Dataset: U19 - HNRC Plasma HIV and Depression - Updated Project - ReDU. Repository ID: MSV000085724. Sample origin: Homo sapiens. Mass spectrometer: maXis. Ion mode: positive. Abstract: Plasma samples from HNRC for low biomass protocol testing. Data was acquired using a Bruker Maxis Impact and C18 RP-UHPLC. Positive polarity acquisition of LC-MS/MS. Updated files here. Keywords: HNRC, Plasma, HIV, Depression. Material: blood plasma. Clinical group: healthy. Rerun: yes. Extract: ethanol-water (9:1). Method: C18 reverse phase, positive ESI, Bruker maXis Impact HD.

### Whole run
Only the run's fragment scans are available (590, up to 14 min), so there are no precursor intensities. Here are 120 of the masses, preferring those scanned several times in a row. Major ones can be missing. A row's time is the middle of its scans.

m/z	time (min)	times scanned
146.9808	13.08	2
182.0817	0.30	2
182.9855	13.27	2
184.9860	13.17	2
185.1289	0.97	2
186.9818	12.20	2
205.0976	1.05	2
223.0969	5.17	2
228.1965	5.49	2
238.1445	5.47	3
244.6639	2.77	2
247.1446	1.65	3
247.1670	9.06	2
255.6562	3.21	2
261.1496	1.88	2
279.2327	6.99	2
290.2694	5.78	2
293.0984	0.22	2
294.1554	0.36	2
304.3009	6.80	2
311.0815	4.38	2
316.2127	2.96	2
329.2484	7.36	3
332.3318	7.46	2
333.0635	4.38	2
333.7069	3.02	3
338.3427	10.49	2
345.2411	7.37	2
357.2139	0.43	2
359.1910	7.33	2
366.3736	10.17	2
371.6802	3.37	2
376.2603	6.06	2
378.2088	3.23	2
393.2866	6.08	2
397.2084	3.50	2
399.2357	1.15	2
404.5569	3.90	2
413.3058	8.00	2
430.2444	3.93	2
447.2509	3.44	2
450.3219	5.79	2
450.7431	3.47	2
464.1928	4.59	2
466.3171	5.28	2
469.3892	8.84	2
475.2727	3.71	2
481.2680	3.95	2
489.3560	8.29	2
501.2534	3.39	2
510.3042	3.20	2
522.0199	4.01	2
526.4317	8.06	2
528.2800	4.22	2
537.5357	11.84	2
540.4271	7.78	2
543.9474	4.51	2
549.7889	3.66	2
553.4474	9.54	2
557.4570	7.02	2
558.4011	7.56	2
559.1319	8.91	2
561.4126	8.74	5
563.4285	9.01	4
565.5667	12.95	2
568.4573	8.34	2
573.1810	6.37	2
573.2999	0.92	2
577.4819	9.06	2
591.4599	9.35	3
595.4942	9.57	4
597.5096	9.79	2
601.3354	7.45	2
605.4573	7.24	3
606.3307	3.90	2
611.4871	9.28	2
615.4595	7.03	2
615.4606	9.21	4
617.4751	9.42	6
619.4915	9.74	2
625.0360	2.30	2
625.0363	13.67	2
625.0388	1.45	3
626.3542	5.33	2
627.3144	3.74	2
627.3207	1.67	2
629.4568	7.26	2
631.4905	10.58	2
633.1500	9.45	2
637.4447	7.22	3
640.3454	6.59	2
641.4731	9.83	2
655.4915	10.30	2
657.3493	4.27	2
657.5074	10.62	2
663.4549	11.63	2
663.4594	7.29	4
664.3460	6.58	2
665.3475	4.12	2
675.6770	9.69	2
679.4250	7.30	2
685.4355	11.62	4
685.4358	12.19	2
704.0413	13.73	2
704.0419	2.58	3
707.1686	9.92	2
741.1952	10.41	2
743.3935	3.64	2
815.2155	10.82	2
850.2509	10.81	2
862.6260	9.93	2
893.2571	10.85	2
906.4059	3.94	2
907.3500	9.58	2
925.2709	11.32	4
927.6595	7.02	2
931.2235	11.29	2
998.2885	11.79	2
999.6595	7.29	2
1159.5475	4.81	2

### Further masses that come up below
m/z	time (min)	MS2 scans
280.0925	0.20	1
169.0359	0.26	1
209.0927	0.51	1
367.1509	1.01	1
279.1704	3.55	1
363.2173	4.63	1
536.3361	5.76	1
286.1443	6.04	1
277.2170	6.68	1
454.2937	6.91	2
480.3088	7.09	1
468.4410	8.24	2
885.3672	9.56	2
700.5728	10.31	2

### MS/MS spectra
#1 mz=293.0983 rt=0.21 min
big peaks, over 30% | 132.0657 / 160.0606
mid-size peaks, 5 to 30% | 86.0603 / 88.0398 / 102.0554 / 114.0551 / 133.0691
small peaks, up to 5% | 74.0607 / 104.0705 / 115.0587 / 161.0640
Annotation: [M+H]+, C10H16N2O8, O=C(O)CN(CCN(CC(=O)O)CC(=O)O)CC(=O)O, EDTA [level 2] No standard was run, so an isomer is possible.
Annotated peaks:
- 160.0606: C6H10NO4+ from *CCN(CC(=O)O)CC(=O)O
- 132.0657: C5H10NO3+
- 114.0551: C5H8NO2+
- 104.0705: C4H10NO2+
- 102.0554: C4H8NO2+
- 88.0398: C3H6NO2+
- 86.0603: C4H8NO+
- 74.0607: C3H8NO+

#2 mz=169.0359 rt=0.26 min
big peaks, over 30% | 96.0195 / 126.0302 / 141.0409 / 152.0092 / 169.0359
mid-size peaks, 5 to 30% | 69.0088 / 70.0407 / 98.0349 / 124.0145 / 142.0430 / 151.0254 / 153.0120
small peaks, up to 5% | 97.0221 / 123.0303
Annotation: C5H4N4O3, seen as [M+H]+. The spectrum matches Uric acid, [nH]1c(=O)[nH]c2[nH]c(=O)[nH]c(=O)c12 (MSI level 2). Isomers are not excluded.
Annotated peaks:
- 169.0359: C5H5N4O3+ (precursor)
- 151.0254: C5H3N4O2+
- 141.0409: C4H5N4O2+
- 126.0302: C4H4N3O2+
- 124.0145: C4H2N3O2+
- 123.0303: C4H3N4O+
- 98.0349: C3H4N3O+
- 96.0195: C3H2N3O+
- 69.0088: C2HN2O+

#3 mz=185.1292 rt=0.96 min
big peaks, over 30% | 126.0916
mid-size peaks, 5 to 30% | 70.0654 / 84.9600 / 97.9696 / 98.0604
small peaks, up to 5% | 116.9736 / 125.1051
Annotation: Likely N-[3-(2-oxopyrrolidin-1-yl)propyl]acetamide, CC(=O)NCCCN1CCCC1=O (C9H16N2O2, [M+H]+). Confidence 0.75.
Candidates for C9H16N2O2 [M+H]+, with the chance of each:
- N-[3-(2-oxopyrrolidin-1-yl)propyl]acetamide, CC(=O)NCCCN1CCCC1=O 75%
- none of these 25%
Annotated peaks:
- 126.0916: C7H12NO+ from *CCCN1CCCC1=O
- 98.0604: C5H8NO+
- 70.0654: C4H8N+ pyrrolinium (proline/pyrrolidine immonium)

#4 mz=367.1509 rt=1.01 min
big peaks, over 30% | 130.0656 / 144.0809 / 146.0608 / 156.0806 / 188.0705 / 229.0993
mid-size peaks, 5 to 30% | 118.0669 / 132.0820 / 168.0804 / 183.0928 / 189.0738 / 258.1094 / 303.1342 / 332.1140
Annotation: Likely 1-beta-D-Glucopyranosyl-L-tryptophan, NC(Cc1cn(C2OC(CO)C(O)C(O)C2O)c2ccccc12)C(=O)O (C17H22N2O7, [M+H]+). Confidence 0.71.
Candidates for C17H22N2O7 [M+H]+, with the chance of each:
- 1-beta-D-Glucopyranosyl-L-tryptophan, NC(Cc1cn(C2OC(CO)C(O)C(O)C2O)c2ccccc12)C(=O)O 71%
- Tryptophan 2-C-mannoside, NC(Cc1c(C2OC(CO)C(O)C(O)C2O)[nH]c2ccccc12)C(=O)O 9%
- none of these 20%
Annotated peaks:
- 332.1140: C17H18NO6+
- 303.1342: C16H19N2O4+
- 188.0705: C11H10NO2+
- 183.0928: C12H11N2+
- 168.0804: C12H10N+
- 156.0806: C11H10N+
- 146.0608: C9H8NO+
- 144.0809: C10H10N+
- 132.0820: C9H10N+
- 130.0656: C9H8N+ indolylmethyl (quinolinium)

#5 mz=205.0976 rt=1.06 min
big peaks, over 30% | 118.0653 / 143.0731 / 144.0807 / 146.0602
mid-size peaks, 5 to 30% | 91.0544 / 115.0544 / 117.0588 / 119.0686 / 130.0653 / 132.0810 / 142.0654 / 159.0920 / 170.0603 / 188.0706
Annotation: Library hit: Tryptophan; C11H12N2O2; [M+H]+; NC(Cc1c[nH]c2ccccc12)C(=O)O.
Annotated peaks:
- 188.0706: C11H10NO2+
- 170.0603: C11H8NO+
- 159.0920: C10H11N2+ tryptophan immonium
- 146.0602: C9H8NO+
- 144.0807: C10H10N+
- 143.0731: C10H9N+•
- 142.0654: C10H8N+
- 132.0810: C9H10N+ from *Cc1c[nH]c2ccccc12
- 130.0653: C9H8N+ indolylmethyl (quinolinium)
- 118.0653: C8H8N+ from *c1c[nH]c2ccccc12
- 115.0544: C9H7+
- 91.0544: C7H7+

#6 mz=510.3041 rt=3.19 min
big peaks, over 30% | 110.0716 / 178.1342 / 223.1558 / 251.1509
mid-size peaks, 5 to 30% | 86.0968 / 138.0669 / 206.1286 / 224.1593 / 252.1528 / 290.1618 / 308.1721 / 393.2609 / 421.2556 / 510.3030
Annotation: [M+H]+ of C23H39N7O6; a weak lead is CC(C)CC(NC(=O)CNC(=O)C(CC(C)C)NC(=O)C(N)Cc1cnc[nH]1)C(=O)NC(C)C(=O)O or something close to it. Confidence 0.52.
Candidates for C23H39N7O6 [M+H]+, with the chance of each:
- CC(C)CC(NC(=O)CNC(=O)C(CC(C)C)NC(=O)C(N)Cc1cnc[nH]1)C(=O)NC(C)C(=O)O 32%
- CCC(C)C(NC(=O)C(N)Cc1cnc[nH]1)C(=O)NCC(=O)NC(CC(C)C)C(=O)NC(C)C(=O)O (in silico) 3%
- none of these 65%
Annotated peaks:
- 510.3030: C23H40N7O6+ (precursor)
- 421.2556: C20H33N6O4+
- 393.2609: C19H33N6O3+
- 308.1721: C14H22N5O3+
- 290.1618: C14H20N5O2+
- 251.1509: C12H19N4O2+
- 223.1558: C11H19N4O+
- 206.1286: C11H16N3O+
- 178.1342: C10H16N3+
- 138.0669: C6H8N3O+
- 110.0716: C5H8N3+
- 86.0968: C5H12N+

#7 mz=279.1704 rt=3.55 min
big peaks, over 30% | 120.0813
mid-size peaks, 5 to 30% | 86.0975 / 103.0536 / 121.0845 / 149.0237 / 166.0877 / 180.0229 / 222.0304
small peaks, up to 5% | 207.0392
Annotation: [M+H]+ of H-Leu-Phe-OH (C15H22N2O3); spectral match. CC(C)CC(N)C(=O)NC(Cc1ccccc1)C(=O)O The isomer H-Phe-Leu-OH (CC(C)CC(NC(=O)C(N)Cc1ccccc1)C(=O)O) fits about as well.
Annotated peaks:
- 120.0813: C8H10N+
- 103.0536: C8H7+
- 86.0975: C5H12N+

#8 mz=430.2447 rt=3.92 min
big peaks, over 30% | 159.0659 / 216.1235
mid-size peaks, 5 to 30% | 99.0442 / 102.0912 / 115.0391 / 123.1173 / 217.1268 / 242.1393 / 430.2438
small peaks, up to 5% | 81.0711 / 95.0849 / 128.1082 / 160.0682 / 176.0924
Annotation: Likely COC(=O)CCC(=O)OCCN1C(C)(C)CC(OC(=O)CCC(=O)OC)CC1(C)C (C21H35NO8, [M+H]+). Confidence 0.78.
Candidates for C21H35NO8 [M+H]+, with the chance of each:
- COC(=O)CCC(=O)OCCN1C(C)(C)CC(OC(=O)CCC(=O)OC)CC1(C)C 78%
- none of these 22%
Annotated peaks:
- 430.2438: C21H36NO8+ (precursor)
- 242.1393: C12H20NO4+
- 216.1235: C10H18NO4+
- 176.0924: C7H14NO4+
- 159.0659: C7H11O4+ from *CCOC(=O)CCC(=O)OC
- 123.1173: C9H15+
- 115.0391: C5H7O3+ from *C(=O)CCC(=O)OC
- 102.0912: C5H12NO+
- 99.0442: C5H7O2+

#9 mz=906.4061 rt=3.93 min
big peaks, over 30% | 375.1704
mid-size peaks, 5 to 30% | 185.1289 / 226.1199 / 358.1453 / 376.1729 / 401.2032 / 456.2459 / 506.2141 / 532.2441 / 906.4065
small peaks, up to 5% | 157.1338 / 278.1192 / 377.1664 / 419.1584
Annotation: [M+H]+ of C37H63N9O13S2; a weak lead is CSCCC(NC(=O)C(CCC(N)=O)NC(=O)C1CCCN1C(=O)C(CCSC)NC(=O)C(CC(=O)O)NC(=O)C(NC(=O)C(CC(C)C)NC(=O)C(C)N)C(C)O)C(=O)O or something close to it. Confidence 0.52.
Candidates for C37H63N9O13S2 [M+H]+, with the chance of each:
- CSCCC(NC(=O)C(CCC(N)=O)NC(=O)C1CCCN1C(=O)C(CCSC)NC(=O)C(CC(=O)O)NC(=O)C(NC(=O)C(CC(C)C)NC(=O)C(C)N)C(C)O)C(=O)O 40%
- CSCCC(NC(=O)C(CCC(N)=O)NC(=O)C1CCCN1C(=O)C(CCSC)NC(=O)C(CC(=O)O)NC(=O)C(NC(=O)C(C)NC(=O)C(N)CC(C)C)C(C)O)C(=O)O (in silico) 3%
- none of these 57%
Annotated peaks:
- 906.4065: C37H64N9O13S2+ (precursor)
- 185.1289: C9H17N2O2+

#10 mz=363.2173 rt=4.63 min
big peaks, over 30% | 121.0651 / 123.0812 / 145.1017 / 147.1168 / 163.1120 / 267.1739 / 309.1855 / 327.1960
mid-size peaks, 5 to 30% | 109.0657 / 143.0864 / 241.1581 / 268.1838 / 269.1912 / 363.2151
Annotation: Tentative: Hydrocortisone (C21H30O5, [M+H]+), CC12CCC(=O)C=C1CCC1C2C(O)CC2(C)C1CCC2(O)C(=O)CO, or a close isomer.
Annotated peaks:
- 363.2151: C21H31O5+ (precursor)
- 327.1960: C21H27O3+
- 309.1855: C21H25O2+
- 269.1912: C19H25O+
- 163.1120: C11H15O+
- 147.1168: C11H15+
- 145.1017: C11H13+
- 143.0864: C11H11+
- 123.0812: C8H11O+
- 121.0651: C8H9O+
- 109.0657: C7H9O+

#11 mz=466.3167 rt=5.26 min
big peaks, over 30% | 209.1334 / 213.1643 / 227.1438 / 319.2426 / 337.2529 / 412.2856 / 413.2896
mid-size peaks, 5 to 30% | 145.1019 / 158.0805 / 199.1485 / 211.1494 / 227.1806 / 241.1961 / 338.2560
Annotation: [M+H]+ of C26H43NO6. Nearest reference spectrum glycocholic acid, CC(CCC(=O)NCC(=O)O)C1CCC2C3C(O)CC4CC(O)CCC4(C)C3CC(O)C12C; the fit is partial, so an isomer is as likely.
Annotated peaks:
- 412.2856: C26H38NO3+
- 337.2529: C24H33O+
- 319.2426: C24H31+
- 241.1961: C18H25+
- 227.1806: C17H23+
- 227.1438: C16H19O+
- 213.1643: C16H21+
- 211.1494: C16H19+
- 209.1334: C16H17+
- 199.1485: C15H19+
- 145.1019: C11H13+

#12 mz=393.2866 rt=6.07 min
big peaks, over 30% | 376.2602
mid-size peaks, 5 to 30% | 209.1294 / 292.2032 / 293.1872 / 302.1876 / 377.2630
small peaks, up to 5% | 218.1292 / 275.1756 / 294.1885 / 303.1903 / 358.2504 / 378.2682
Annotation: Tentatively CC(C)(C)C(=O)Nc1cc(NC(=O)C(C)(C)C)cc(NC(=O)C(C)(C)C)c1 (C21H33N3O3, [M+NH4]+). Confidence 0.67.
Candidates for C21H33N3O3 [M+NH4]+, with the chance of each:
- CC(C)(C)C(=O)Nc1cc(NC(=O)C(C)(C)C)cc(NC(=O)C(C)(C)C)c1 67%
- N-[3,5-bis(2-methylbutanoylamino)phenyl]-2-methylbutanamide, CCC(C)C(=O)Nc1cc(NC(=O)C(C)CC)cc(NC(=O)C(C)CC)c1 5%
- none of these 28%
Annotated peaks:
- 376.2602: C21H34N3O3+
- 302.1876: C19H26O3+•
- 293.1872: C16H25N2O3+
- 292.2032: C16H26N3O2+
- 209.1294: C11H17N2O2+

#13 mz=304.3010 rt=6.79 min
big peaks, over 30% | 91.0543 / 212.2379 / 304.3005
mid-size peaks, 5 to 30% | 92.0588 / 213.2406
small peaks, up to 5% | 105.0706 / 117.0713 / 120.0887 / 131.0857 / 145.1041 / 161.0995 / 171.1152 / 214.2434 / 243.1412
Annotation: Benzododecinium, CCCCCCCCCCCC[N+](C)(C)Cc1ccccc1 or a close isomer (C21H38N, [M]+). Confidence 0.95.
Annotated peaks:
- 304.3005: C21H38N+ (precursor)
- 212.2379: C14H30N+
- 91.0543: C7H7+

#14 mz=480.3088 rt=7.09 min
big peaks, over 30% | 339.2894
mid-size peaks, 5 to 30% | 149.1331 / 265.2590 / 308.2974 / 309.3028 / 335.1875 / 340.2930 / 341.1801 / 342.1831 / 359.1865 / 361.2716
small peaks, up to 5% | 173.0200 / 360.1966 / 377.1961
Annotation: lysophosphatidylethanolamine; LPE 18:1; C23H46NO7P; [M+H]+. The chain is known only by its carbons and double bonds.
Annotated peaks:
- 339.2894: C21H39O3+
- 149.1331: C11H17+

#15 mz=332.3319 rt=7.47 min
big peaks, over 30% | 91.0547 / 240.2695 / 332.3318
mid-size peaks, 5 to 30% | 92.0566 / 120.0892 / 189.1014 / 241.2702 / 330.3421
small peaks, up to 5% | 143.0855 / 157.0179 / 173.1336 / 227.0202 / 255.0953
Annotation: Benzyl-dimethyl-tetradecylammonium, CCCCCCCCCCCCCC[N+](C)(C)Cc1ccccc1 or a close isomer (C23H42N, [M]+). Confidence 0.95.
Annotated peaks:
- 332.3318: C23H42N+ (precursor)
- 240.2695: C16H34N+
- 173.1336: C13H17+
- 91.0547: C7H7+

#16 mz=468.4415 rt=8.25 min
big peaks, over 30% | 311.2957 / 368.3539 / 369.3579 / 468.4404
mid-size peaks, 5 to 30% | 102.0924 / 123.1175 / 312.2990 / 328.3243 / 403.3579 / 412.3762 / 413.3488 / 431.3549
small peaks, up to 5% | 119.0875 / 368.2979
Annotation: Likely CCCCCCCCCCCCCCCCCC(=O)OCCN1C(C)(C)CC(O)CC1(C)C or a close isomer (C29H57NO3, [M+H]+). A better scan would help confirm this. Confidence 0.71.
Annotated peaks:
- 468.4404: C29H58NO3+ (precursor)
- 368.3539: C23H46NO2+
- 311.2957: C20H39O2+
- 123.1175: C9H15+
- 102.0924: C5H12NO+

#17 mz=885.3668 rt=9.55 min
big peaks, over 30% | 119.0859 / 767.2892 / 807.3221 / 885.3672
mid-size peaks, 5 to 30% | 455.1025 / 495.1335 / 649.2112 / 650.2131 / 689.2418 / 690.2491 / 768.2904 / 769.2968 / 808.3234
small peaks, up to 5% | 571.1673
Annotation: Tentatively CC(C)(c1ccccc1)c1ccc(OP2(=O)OCC3(CO2)COP(=O)(Oc2ccc(C(C)(C)c4ccccc4)cc2C(C)(C)c2ccccc2)OC3)c(C(C)(C)c2ccccc2)c1 (C53H58O8P2, [M+H]+). Confidence 0.55.
Candidates for C53H58O8P2 [M+H]+, with the chance of each:
- CC(C)(c1ccccc1)c1ccc(OP2(=O)OCC3(CO2)COP(=O)(Oc2ccc(C(C)(C)c4ccccc4)cc2C(C)(C)c2ccccc2)OC3)c(C(C)(C)c2ccccc2)c1 55%
- none of these 45%
Annotated peaks:
- 885.3672: C53H59O8P2+ (precursor)
- 807.3221: C47H53O8P2+
- 767.2892: C44H49O8P2+
- 689.2418: C38H43O8P2+
- 649.2112: C35H39O8P2+
- 495.1335: C23H29O8P2+
- 455.1025: C20H25O8P2+
- 119.0859: C9H11+

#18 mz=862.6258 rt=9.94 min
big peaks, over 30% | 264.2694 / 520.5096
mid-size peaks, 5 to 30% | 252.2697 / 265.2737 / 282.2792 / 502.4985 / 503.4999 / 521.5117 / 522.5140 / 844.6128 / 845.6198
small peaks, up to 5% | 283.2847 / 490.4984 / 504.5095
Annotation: Hex2Cer 18:1;O2/16:0, C46H87NO13, [M+H]+ (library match).
Annotated peaks:
- 520.5096: C34H66NO2+
- 502.4985: C34H64NO+
- 490.4984: C33H64NO+
- 282.2792: C18H36NO+
- 264.2694: C18H34N+
- 252.2697: C17H34N+

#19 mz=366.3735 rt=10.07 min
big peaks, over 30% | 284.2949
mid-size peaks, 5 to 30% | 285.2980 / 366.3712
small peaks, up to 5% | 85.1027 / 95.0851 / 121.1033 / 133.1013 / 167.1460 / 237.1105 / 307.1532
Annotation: [M+H]+ of C24H47NO; a weak lead is N-cyclohexyloctadecanamide, CCCCCCCCCCCCCCCCCC(=O)NC1CCCCC1 or something close to it. Confidence 0.65.
Annotated peaks:
- 366.3712: C24H48NO+ (precursor)
- 284.2949: C18H38NO+

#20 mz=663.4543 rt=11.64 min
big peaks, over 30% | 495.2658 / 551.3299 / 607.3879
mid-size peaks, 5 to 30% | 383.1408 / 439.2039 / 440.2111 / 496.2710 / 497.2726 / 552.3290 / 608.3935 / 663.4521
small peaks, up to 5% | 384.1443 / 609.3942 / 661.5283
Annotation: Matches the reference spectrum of Tris(2,4-di-tert-butylphenyl)phosphate. Formula C42H63O4P, ion [M+H]+, structure CC(C)(C)c1ccc(OP(=O)(Oc2ccc(C(C)(C)C)cc2C(C)(C)C)Oc2ccc(C(C)(C)C)cc2C(C)(C)C)c(C(C)(C)C)c1.
Annotated peaks:
- 663.4521: C42H64O4P+ (precursor)
- 551.3299: C34H48O4P+
- 495.2658: C30H40O4P+
- 439.2039: C26H32O4P+
- 383.1408: C22H24O4P+

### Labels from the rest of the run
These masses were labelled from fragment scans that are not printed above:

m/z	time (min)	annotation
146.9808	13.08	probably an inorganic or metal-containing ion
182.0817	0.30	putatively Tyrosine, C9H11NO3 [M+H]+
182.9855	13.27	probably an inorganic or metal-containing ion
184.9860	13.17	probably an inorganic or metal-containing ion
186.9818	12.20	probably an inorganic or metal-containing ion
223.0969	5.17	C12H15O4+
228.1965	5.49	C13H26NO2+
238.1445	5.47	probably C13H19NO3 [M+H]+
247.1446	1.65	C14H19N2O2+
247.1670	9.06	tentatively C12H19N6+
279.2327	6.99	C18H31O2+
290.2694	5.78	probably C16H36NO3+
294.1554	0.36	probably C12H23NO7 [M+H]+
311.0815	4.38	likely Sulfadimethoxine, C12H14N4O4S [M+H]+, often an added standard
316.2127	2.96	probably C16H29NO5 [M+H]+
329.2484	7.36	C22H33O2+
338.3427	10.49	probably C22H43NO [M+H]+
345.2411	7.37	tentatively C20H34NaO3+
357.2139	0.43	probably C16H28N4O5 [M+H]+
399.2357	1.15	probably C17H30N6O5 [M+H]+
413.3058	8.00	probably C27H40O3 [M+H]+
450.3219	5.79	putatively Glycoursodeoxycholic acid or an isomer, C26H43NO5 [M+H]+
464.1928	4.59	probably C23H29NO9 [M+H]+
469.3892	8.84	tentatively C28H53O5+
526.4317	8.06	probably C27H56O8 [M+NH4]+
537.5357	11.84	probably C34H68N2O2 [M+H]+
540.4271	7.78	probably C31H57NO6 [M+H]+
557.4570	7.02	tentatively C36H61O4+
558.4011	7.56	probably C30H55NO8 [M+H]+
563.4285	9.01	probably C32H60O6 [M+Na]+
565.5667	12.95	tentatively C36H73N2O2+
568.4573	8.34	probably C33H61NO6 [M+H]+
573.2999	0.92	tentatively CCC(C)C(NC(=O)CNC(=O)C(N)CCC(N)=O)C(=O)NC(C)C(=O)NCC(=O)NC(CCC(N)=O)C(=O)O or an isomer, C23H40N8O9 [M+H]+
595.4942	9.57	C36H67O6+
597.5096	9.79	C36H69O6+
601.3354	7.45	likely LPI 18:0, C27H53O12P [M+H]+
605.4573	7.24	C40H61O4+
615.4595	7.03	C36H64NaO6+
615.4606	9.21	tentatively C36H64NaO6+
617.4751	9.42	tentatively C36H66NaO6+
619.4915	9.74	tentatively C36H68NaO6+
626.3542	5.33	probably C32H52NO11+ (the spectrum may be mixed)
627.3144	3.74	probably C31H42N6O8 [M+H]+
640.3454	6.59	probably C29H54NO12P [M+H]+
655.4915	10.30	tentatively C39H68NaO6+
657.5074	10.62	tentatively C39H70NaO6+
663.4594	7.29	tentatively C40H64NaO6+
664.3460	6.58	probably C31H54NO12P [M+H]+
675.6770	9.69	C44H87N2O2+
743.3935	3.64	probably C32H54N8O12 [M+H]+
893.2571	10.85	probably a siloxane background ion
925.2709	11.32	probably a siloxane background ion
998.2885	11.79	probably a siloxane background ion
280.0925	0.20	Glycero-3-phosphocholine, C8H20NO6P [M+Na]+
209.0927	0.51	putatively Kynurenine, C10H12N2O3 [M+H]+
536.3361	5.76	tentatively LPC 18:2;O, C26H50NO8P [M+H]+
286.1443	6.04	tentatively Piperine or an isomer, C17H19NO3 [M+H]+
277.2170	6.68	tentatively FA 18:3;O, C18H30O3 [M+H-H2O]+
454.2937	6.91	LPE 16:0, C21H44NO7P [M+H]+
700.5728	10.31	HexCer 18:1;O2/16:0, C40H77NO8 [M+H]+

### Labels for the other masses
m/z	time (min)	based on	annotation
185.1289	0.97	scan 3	likely N-[3-(2-oxopyrrolidin-1-yl)propyl]acetamide, C9H16N2O2 [M+H]+
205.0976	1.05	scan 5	putatively Tryptophan, C11H12N2O2 [M+H]+
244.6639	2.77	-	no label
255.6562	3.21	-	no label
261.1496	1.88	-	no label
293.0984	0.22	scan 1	putatively EDTA, C10H16N2O8 [M+H]+, usually a lab contaminant
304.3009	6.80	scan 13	Benzododecinium or an isomer, C21H38N [M]+, usually a lab contaminant
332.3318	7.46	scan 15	Benzyl-dimethyl-tetradecylammonium or an isomer, C23H42N [M]+, usually a lab contaminant
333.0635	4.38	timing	probably [M+Na]+ of the molecule that gives 311.0815 (likely Sulfadimethoxine), often an added standard
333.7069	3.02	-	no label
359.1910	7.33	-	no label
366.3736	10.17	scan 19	tentatively N-cyclohexyloctadecanamide or an isomer, C24H47NO [M+H]+, usually a lab contaminant
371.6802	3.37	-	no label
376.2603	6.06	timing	probably [M+H]+ of the molecule that gives 393.2866 (C21H33N3O3), usually a lab contaminant
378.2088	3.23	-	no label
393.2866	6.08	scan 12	tentatively CC(C)(C)C(=O)Nc1cc(NC(=O)C(C)(C)C)cc(NC(=O)C(C)(C)C)c1, C21H33N3O3 [M+NH4]+, usually a lab contaminant
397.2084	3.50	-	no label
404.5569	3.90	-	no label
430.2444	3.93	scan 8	likely COC(=O)CCC(=O)OCCN1C(C)(C)CC(OC(=O)CCC(=O)OC)CC1(C)C, C21H35NO8 [M+H]+, usually a lab contaminant
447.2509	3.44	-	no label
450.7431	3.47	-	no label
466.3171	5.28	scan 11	tentatively glycocholic acid or an isomer, C26H43NO6 [M+H]+
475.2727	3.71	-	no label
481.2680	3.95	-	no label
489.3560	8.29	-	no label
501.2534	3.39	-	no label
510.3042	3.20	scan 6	tentatively CC(C)CC(NC(=O)CNC(=O)C(CC(C)C)NC(=O)C(N)Cc1cnc[nH]1)C(=O)NC(C)C(=O)O or an isomer, C23H39N7O6 [M+H]+
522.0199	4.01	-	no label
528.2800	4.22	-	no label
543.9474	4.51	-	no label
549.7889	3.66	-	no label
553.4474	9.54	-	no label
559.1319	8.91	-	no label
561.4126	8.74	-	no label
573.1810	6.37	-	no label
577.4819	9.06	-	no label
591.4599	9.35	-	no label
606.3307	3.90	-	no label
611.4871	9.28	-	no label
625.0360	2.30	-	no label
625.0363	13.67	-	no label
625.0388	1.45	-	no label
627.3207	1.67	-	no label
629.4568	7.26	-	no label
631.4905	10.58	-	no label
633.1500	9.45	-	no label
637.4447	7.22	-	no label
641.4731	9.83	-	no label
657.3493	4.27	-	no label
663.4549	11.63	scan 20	putatively Tris(2,4-di-tert-butylphenyl)phosphate, C42H63O4P [M+H]+, usually a lab contaminant
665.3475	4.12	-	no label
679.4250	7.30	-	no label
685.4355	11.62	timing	probably [M+Na]+ of the molecule that gives 663.4549 (putatively Tris(2,4-di-tert-butylphenyl)phosphate), usually a lab contaminant
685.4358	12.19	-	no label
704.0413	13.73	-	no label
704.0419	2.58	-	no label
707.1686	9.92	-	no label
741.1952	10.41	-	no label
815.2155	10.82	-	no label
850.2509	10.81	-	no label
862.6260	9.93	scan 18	putatively Hex2Cer 18:1;O2/16:0, C46H87NO13 [M+H]+
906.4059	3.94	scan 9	tentatively CSCCC(NC(=O)C(CCC(N)=O)NC(=O)C1CCCN1C(=O)C(CCSC)NC(=O)C(CC(=O)O)NC(=O)C(NC(=O)C(CC(C)C)NC(=O)C(C)N)C(C)O)C(=O)O or an isomer, C37H63N9O13S2 [M+H]+
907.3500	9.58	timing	probably [M+Na]+ of the molecule that gives 885.3672 (C53H58O8P2), usually a lab contaminant
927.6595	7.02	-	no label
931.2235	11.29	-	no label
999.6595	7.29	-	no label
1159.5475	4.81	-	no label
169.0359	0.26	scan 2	putatively Uric acid, C5H4N4O3 [M+H]+
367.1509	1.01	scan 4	likely 1-beta-D-Glucopyranosyl-L-tryptophan, C17H22N2O7 [M+H]+
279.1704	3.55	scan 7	putatively H-Leu-Phe-OH or an isomer, C15H22N2O3 [M+H]+
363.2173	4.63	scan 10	tentatively Hydrocortisone or an isomer, C21H30O5 [M+H]+
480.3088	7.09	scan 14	LPE 18:1, C23H46NO7P [M+H]+
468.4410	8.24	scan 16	likely CCCCCCCCCCCCCCCCCC(=O)OCCN1C(C)(C)CC(O)CC1(C)C or an isomer, C29H57NO3 [M+H]+, usually a lab contaminant
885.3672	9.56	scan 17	tentatively CC(C)(c1ccccc1)c1ccc(OP2(=O)OCC3(CO2)COP(=O)(Oc2ccc(C(C)(C)c4ccccc4)cc2C(C)(C)c2ccccc2)OC3)c(C(C)(C)c2ccccc2)c1, C53H58O8P2 [M+H]+, usually a lab contaminant

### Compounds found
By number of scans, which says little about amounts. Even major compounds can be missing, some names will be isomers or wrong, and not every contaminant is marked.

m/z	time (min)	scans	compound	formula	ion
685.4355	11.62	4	putatively Tris(2,4-di-tert-butylphenyl)phosphate, usually a lab contaminant	C42H63O4P	probably [M+Na]+
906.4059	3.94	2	tentatively CSCCC(NC(=O)C(CCC(N)=O)NC(=O)C1CCCN1C(=O)C(CCSC)NC(=O)C(CC(=O)O)NC(=O)C(NC(=O)C(CC(C)C)NC(=O)C(C)N)C(C)O)C(=O)O or an isomer	C37H63N9O13S2	[M+H]+
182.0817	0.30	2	putatively Tyrosine	C9H11NO3	[M+H]+
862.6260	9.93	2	putatively Hex2Cer 18:1;O2/16:0	C46H87NO13	[M+H]+
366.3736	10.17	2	tentatively N-cyclohexyloctadecanamide or an isomer, usually a lab contaminant	C24H47NO	[M+H]+
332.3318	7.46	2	Benzyl-dimethyl-tetradecylammonium or an isomer, usually a lab contaminant	C23H42N	[M]+
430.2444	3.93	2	likely COC(=O)CCC(=O)OCCN1C(C)(C)CC(OC(=O)CCC(=O)OC)CC1(C)C, usually a lab contaminant	C21H35NO8	[M+H]+
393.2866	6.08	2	tentatively CC(C)(C)C(=O)Nc1cc(NC(=O)C(C)(C)C)cc(NC(=O)C(C)(C)C)c1, usually a lab contaminant	C21H33N3O3	[M+NH4]+
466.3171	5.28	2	tentatively glycocholic acid or an isomer	C26H43NO6	[M+H]+
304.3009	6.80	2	Benzododecinium or an isomer, usually a lab contaminant	C21H38N	[M]+
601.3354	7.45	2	likely LPI 18:0	C27H53O12P	[M+H]+
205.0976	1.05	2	putatively Tryptophan	C11H12N2O2	[M+H]+
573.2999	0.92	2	tentatively CCC(C)C(NC(=O)CNC(=O)C(N)CCC(N)=O)C(=O)NC(C)C(=O)NCC(=O)NC(CCC(N)=O)C(=O)O or an isomer	C23H40N8O9	[M+H]+
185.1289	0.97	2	likely N-[3-(2-oxopyrrolidin-1-yl)propyl]acetamide	C9H16N2O2	[M+H]+
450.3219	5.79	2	putatively Glycoursodeoxycholic acid or an isomer	C26H43NO5	[M+H]+
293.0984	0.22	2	putatively EDTA, usually a lab contaminant	C10H16N2O8	[M+H]+
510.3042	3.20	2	tentatively CC(C)CC(NC(=O)CNC(=O)C(CC(C)C)NC(=O)C(N)Cc1cnc[nH]1)C(=O)NC(C)C(=O)O or an isomer	C23H39N7O6	[M+H]+
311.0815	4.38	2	likely Sulfadimethoxine, often an added standard	C12H14N4O4S	[M+H]+
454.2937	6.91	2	LPE 16:0	C21H44NO7P	[M+H]+
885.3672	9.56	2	tentatively CC(C)(c1ccccc1)c1ccc(OP2(=O)OCC3(CO2)COP(=O)(Oc2ccc(C(C)(C)c4ccccc4)cc2C(C)(C)c2ccccc2)OC3)c(C(C)(C)c2ccccc2)c1, usually a lab contaminant	C53H58O8P2	[M+H]+
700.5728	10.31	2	HexCer 18:1;O2/16:0	C40H77NO8	[M+H]+
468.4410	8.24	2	likely CCCCCCCCCCCCCCCCCC(=O)OCCN1C(C)(C)CC(O)CC1(C)C or an isomer, usually a lab contaminant	C29H57NO3	[M+H]+
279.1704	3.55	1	putatively H-Leu-Phe-OH or an isomer	C15H22N2O3	[M+H]+
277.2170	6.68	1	tentatively FA 18:3;O	C18H30O3	[M+H-H2O]+
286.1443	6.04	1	tentatively Piperine or an isomer	C17H19NO3	[M+H]+
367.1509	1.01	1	likely 1-beta-D-Glucopyranosyl-L-tryptophan	C17H22N2O7	[M+H]+
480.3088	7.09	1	LPE 18:1	C23H46NO7P	[M+H]+
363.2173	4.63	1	tentatively Hydrocortisone or an isomer	C21H30O5	[M+H]+
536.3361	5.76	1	tentatively LPC 18:2;O	C26H50NO8P	[M+H]+
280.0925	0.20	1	Glycero-3-phosphocholine	C8H20NO6P	[M+Na]+
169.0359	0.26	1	putatively Uric acid	C5H4N4O3	[M+H]+
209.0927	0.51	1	putatively Kynurenine	C10H12N2O3	[M+H]+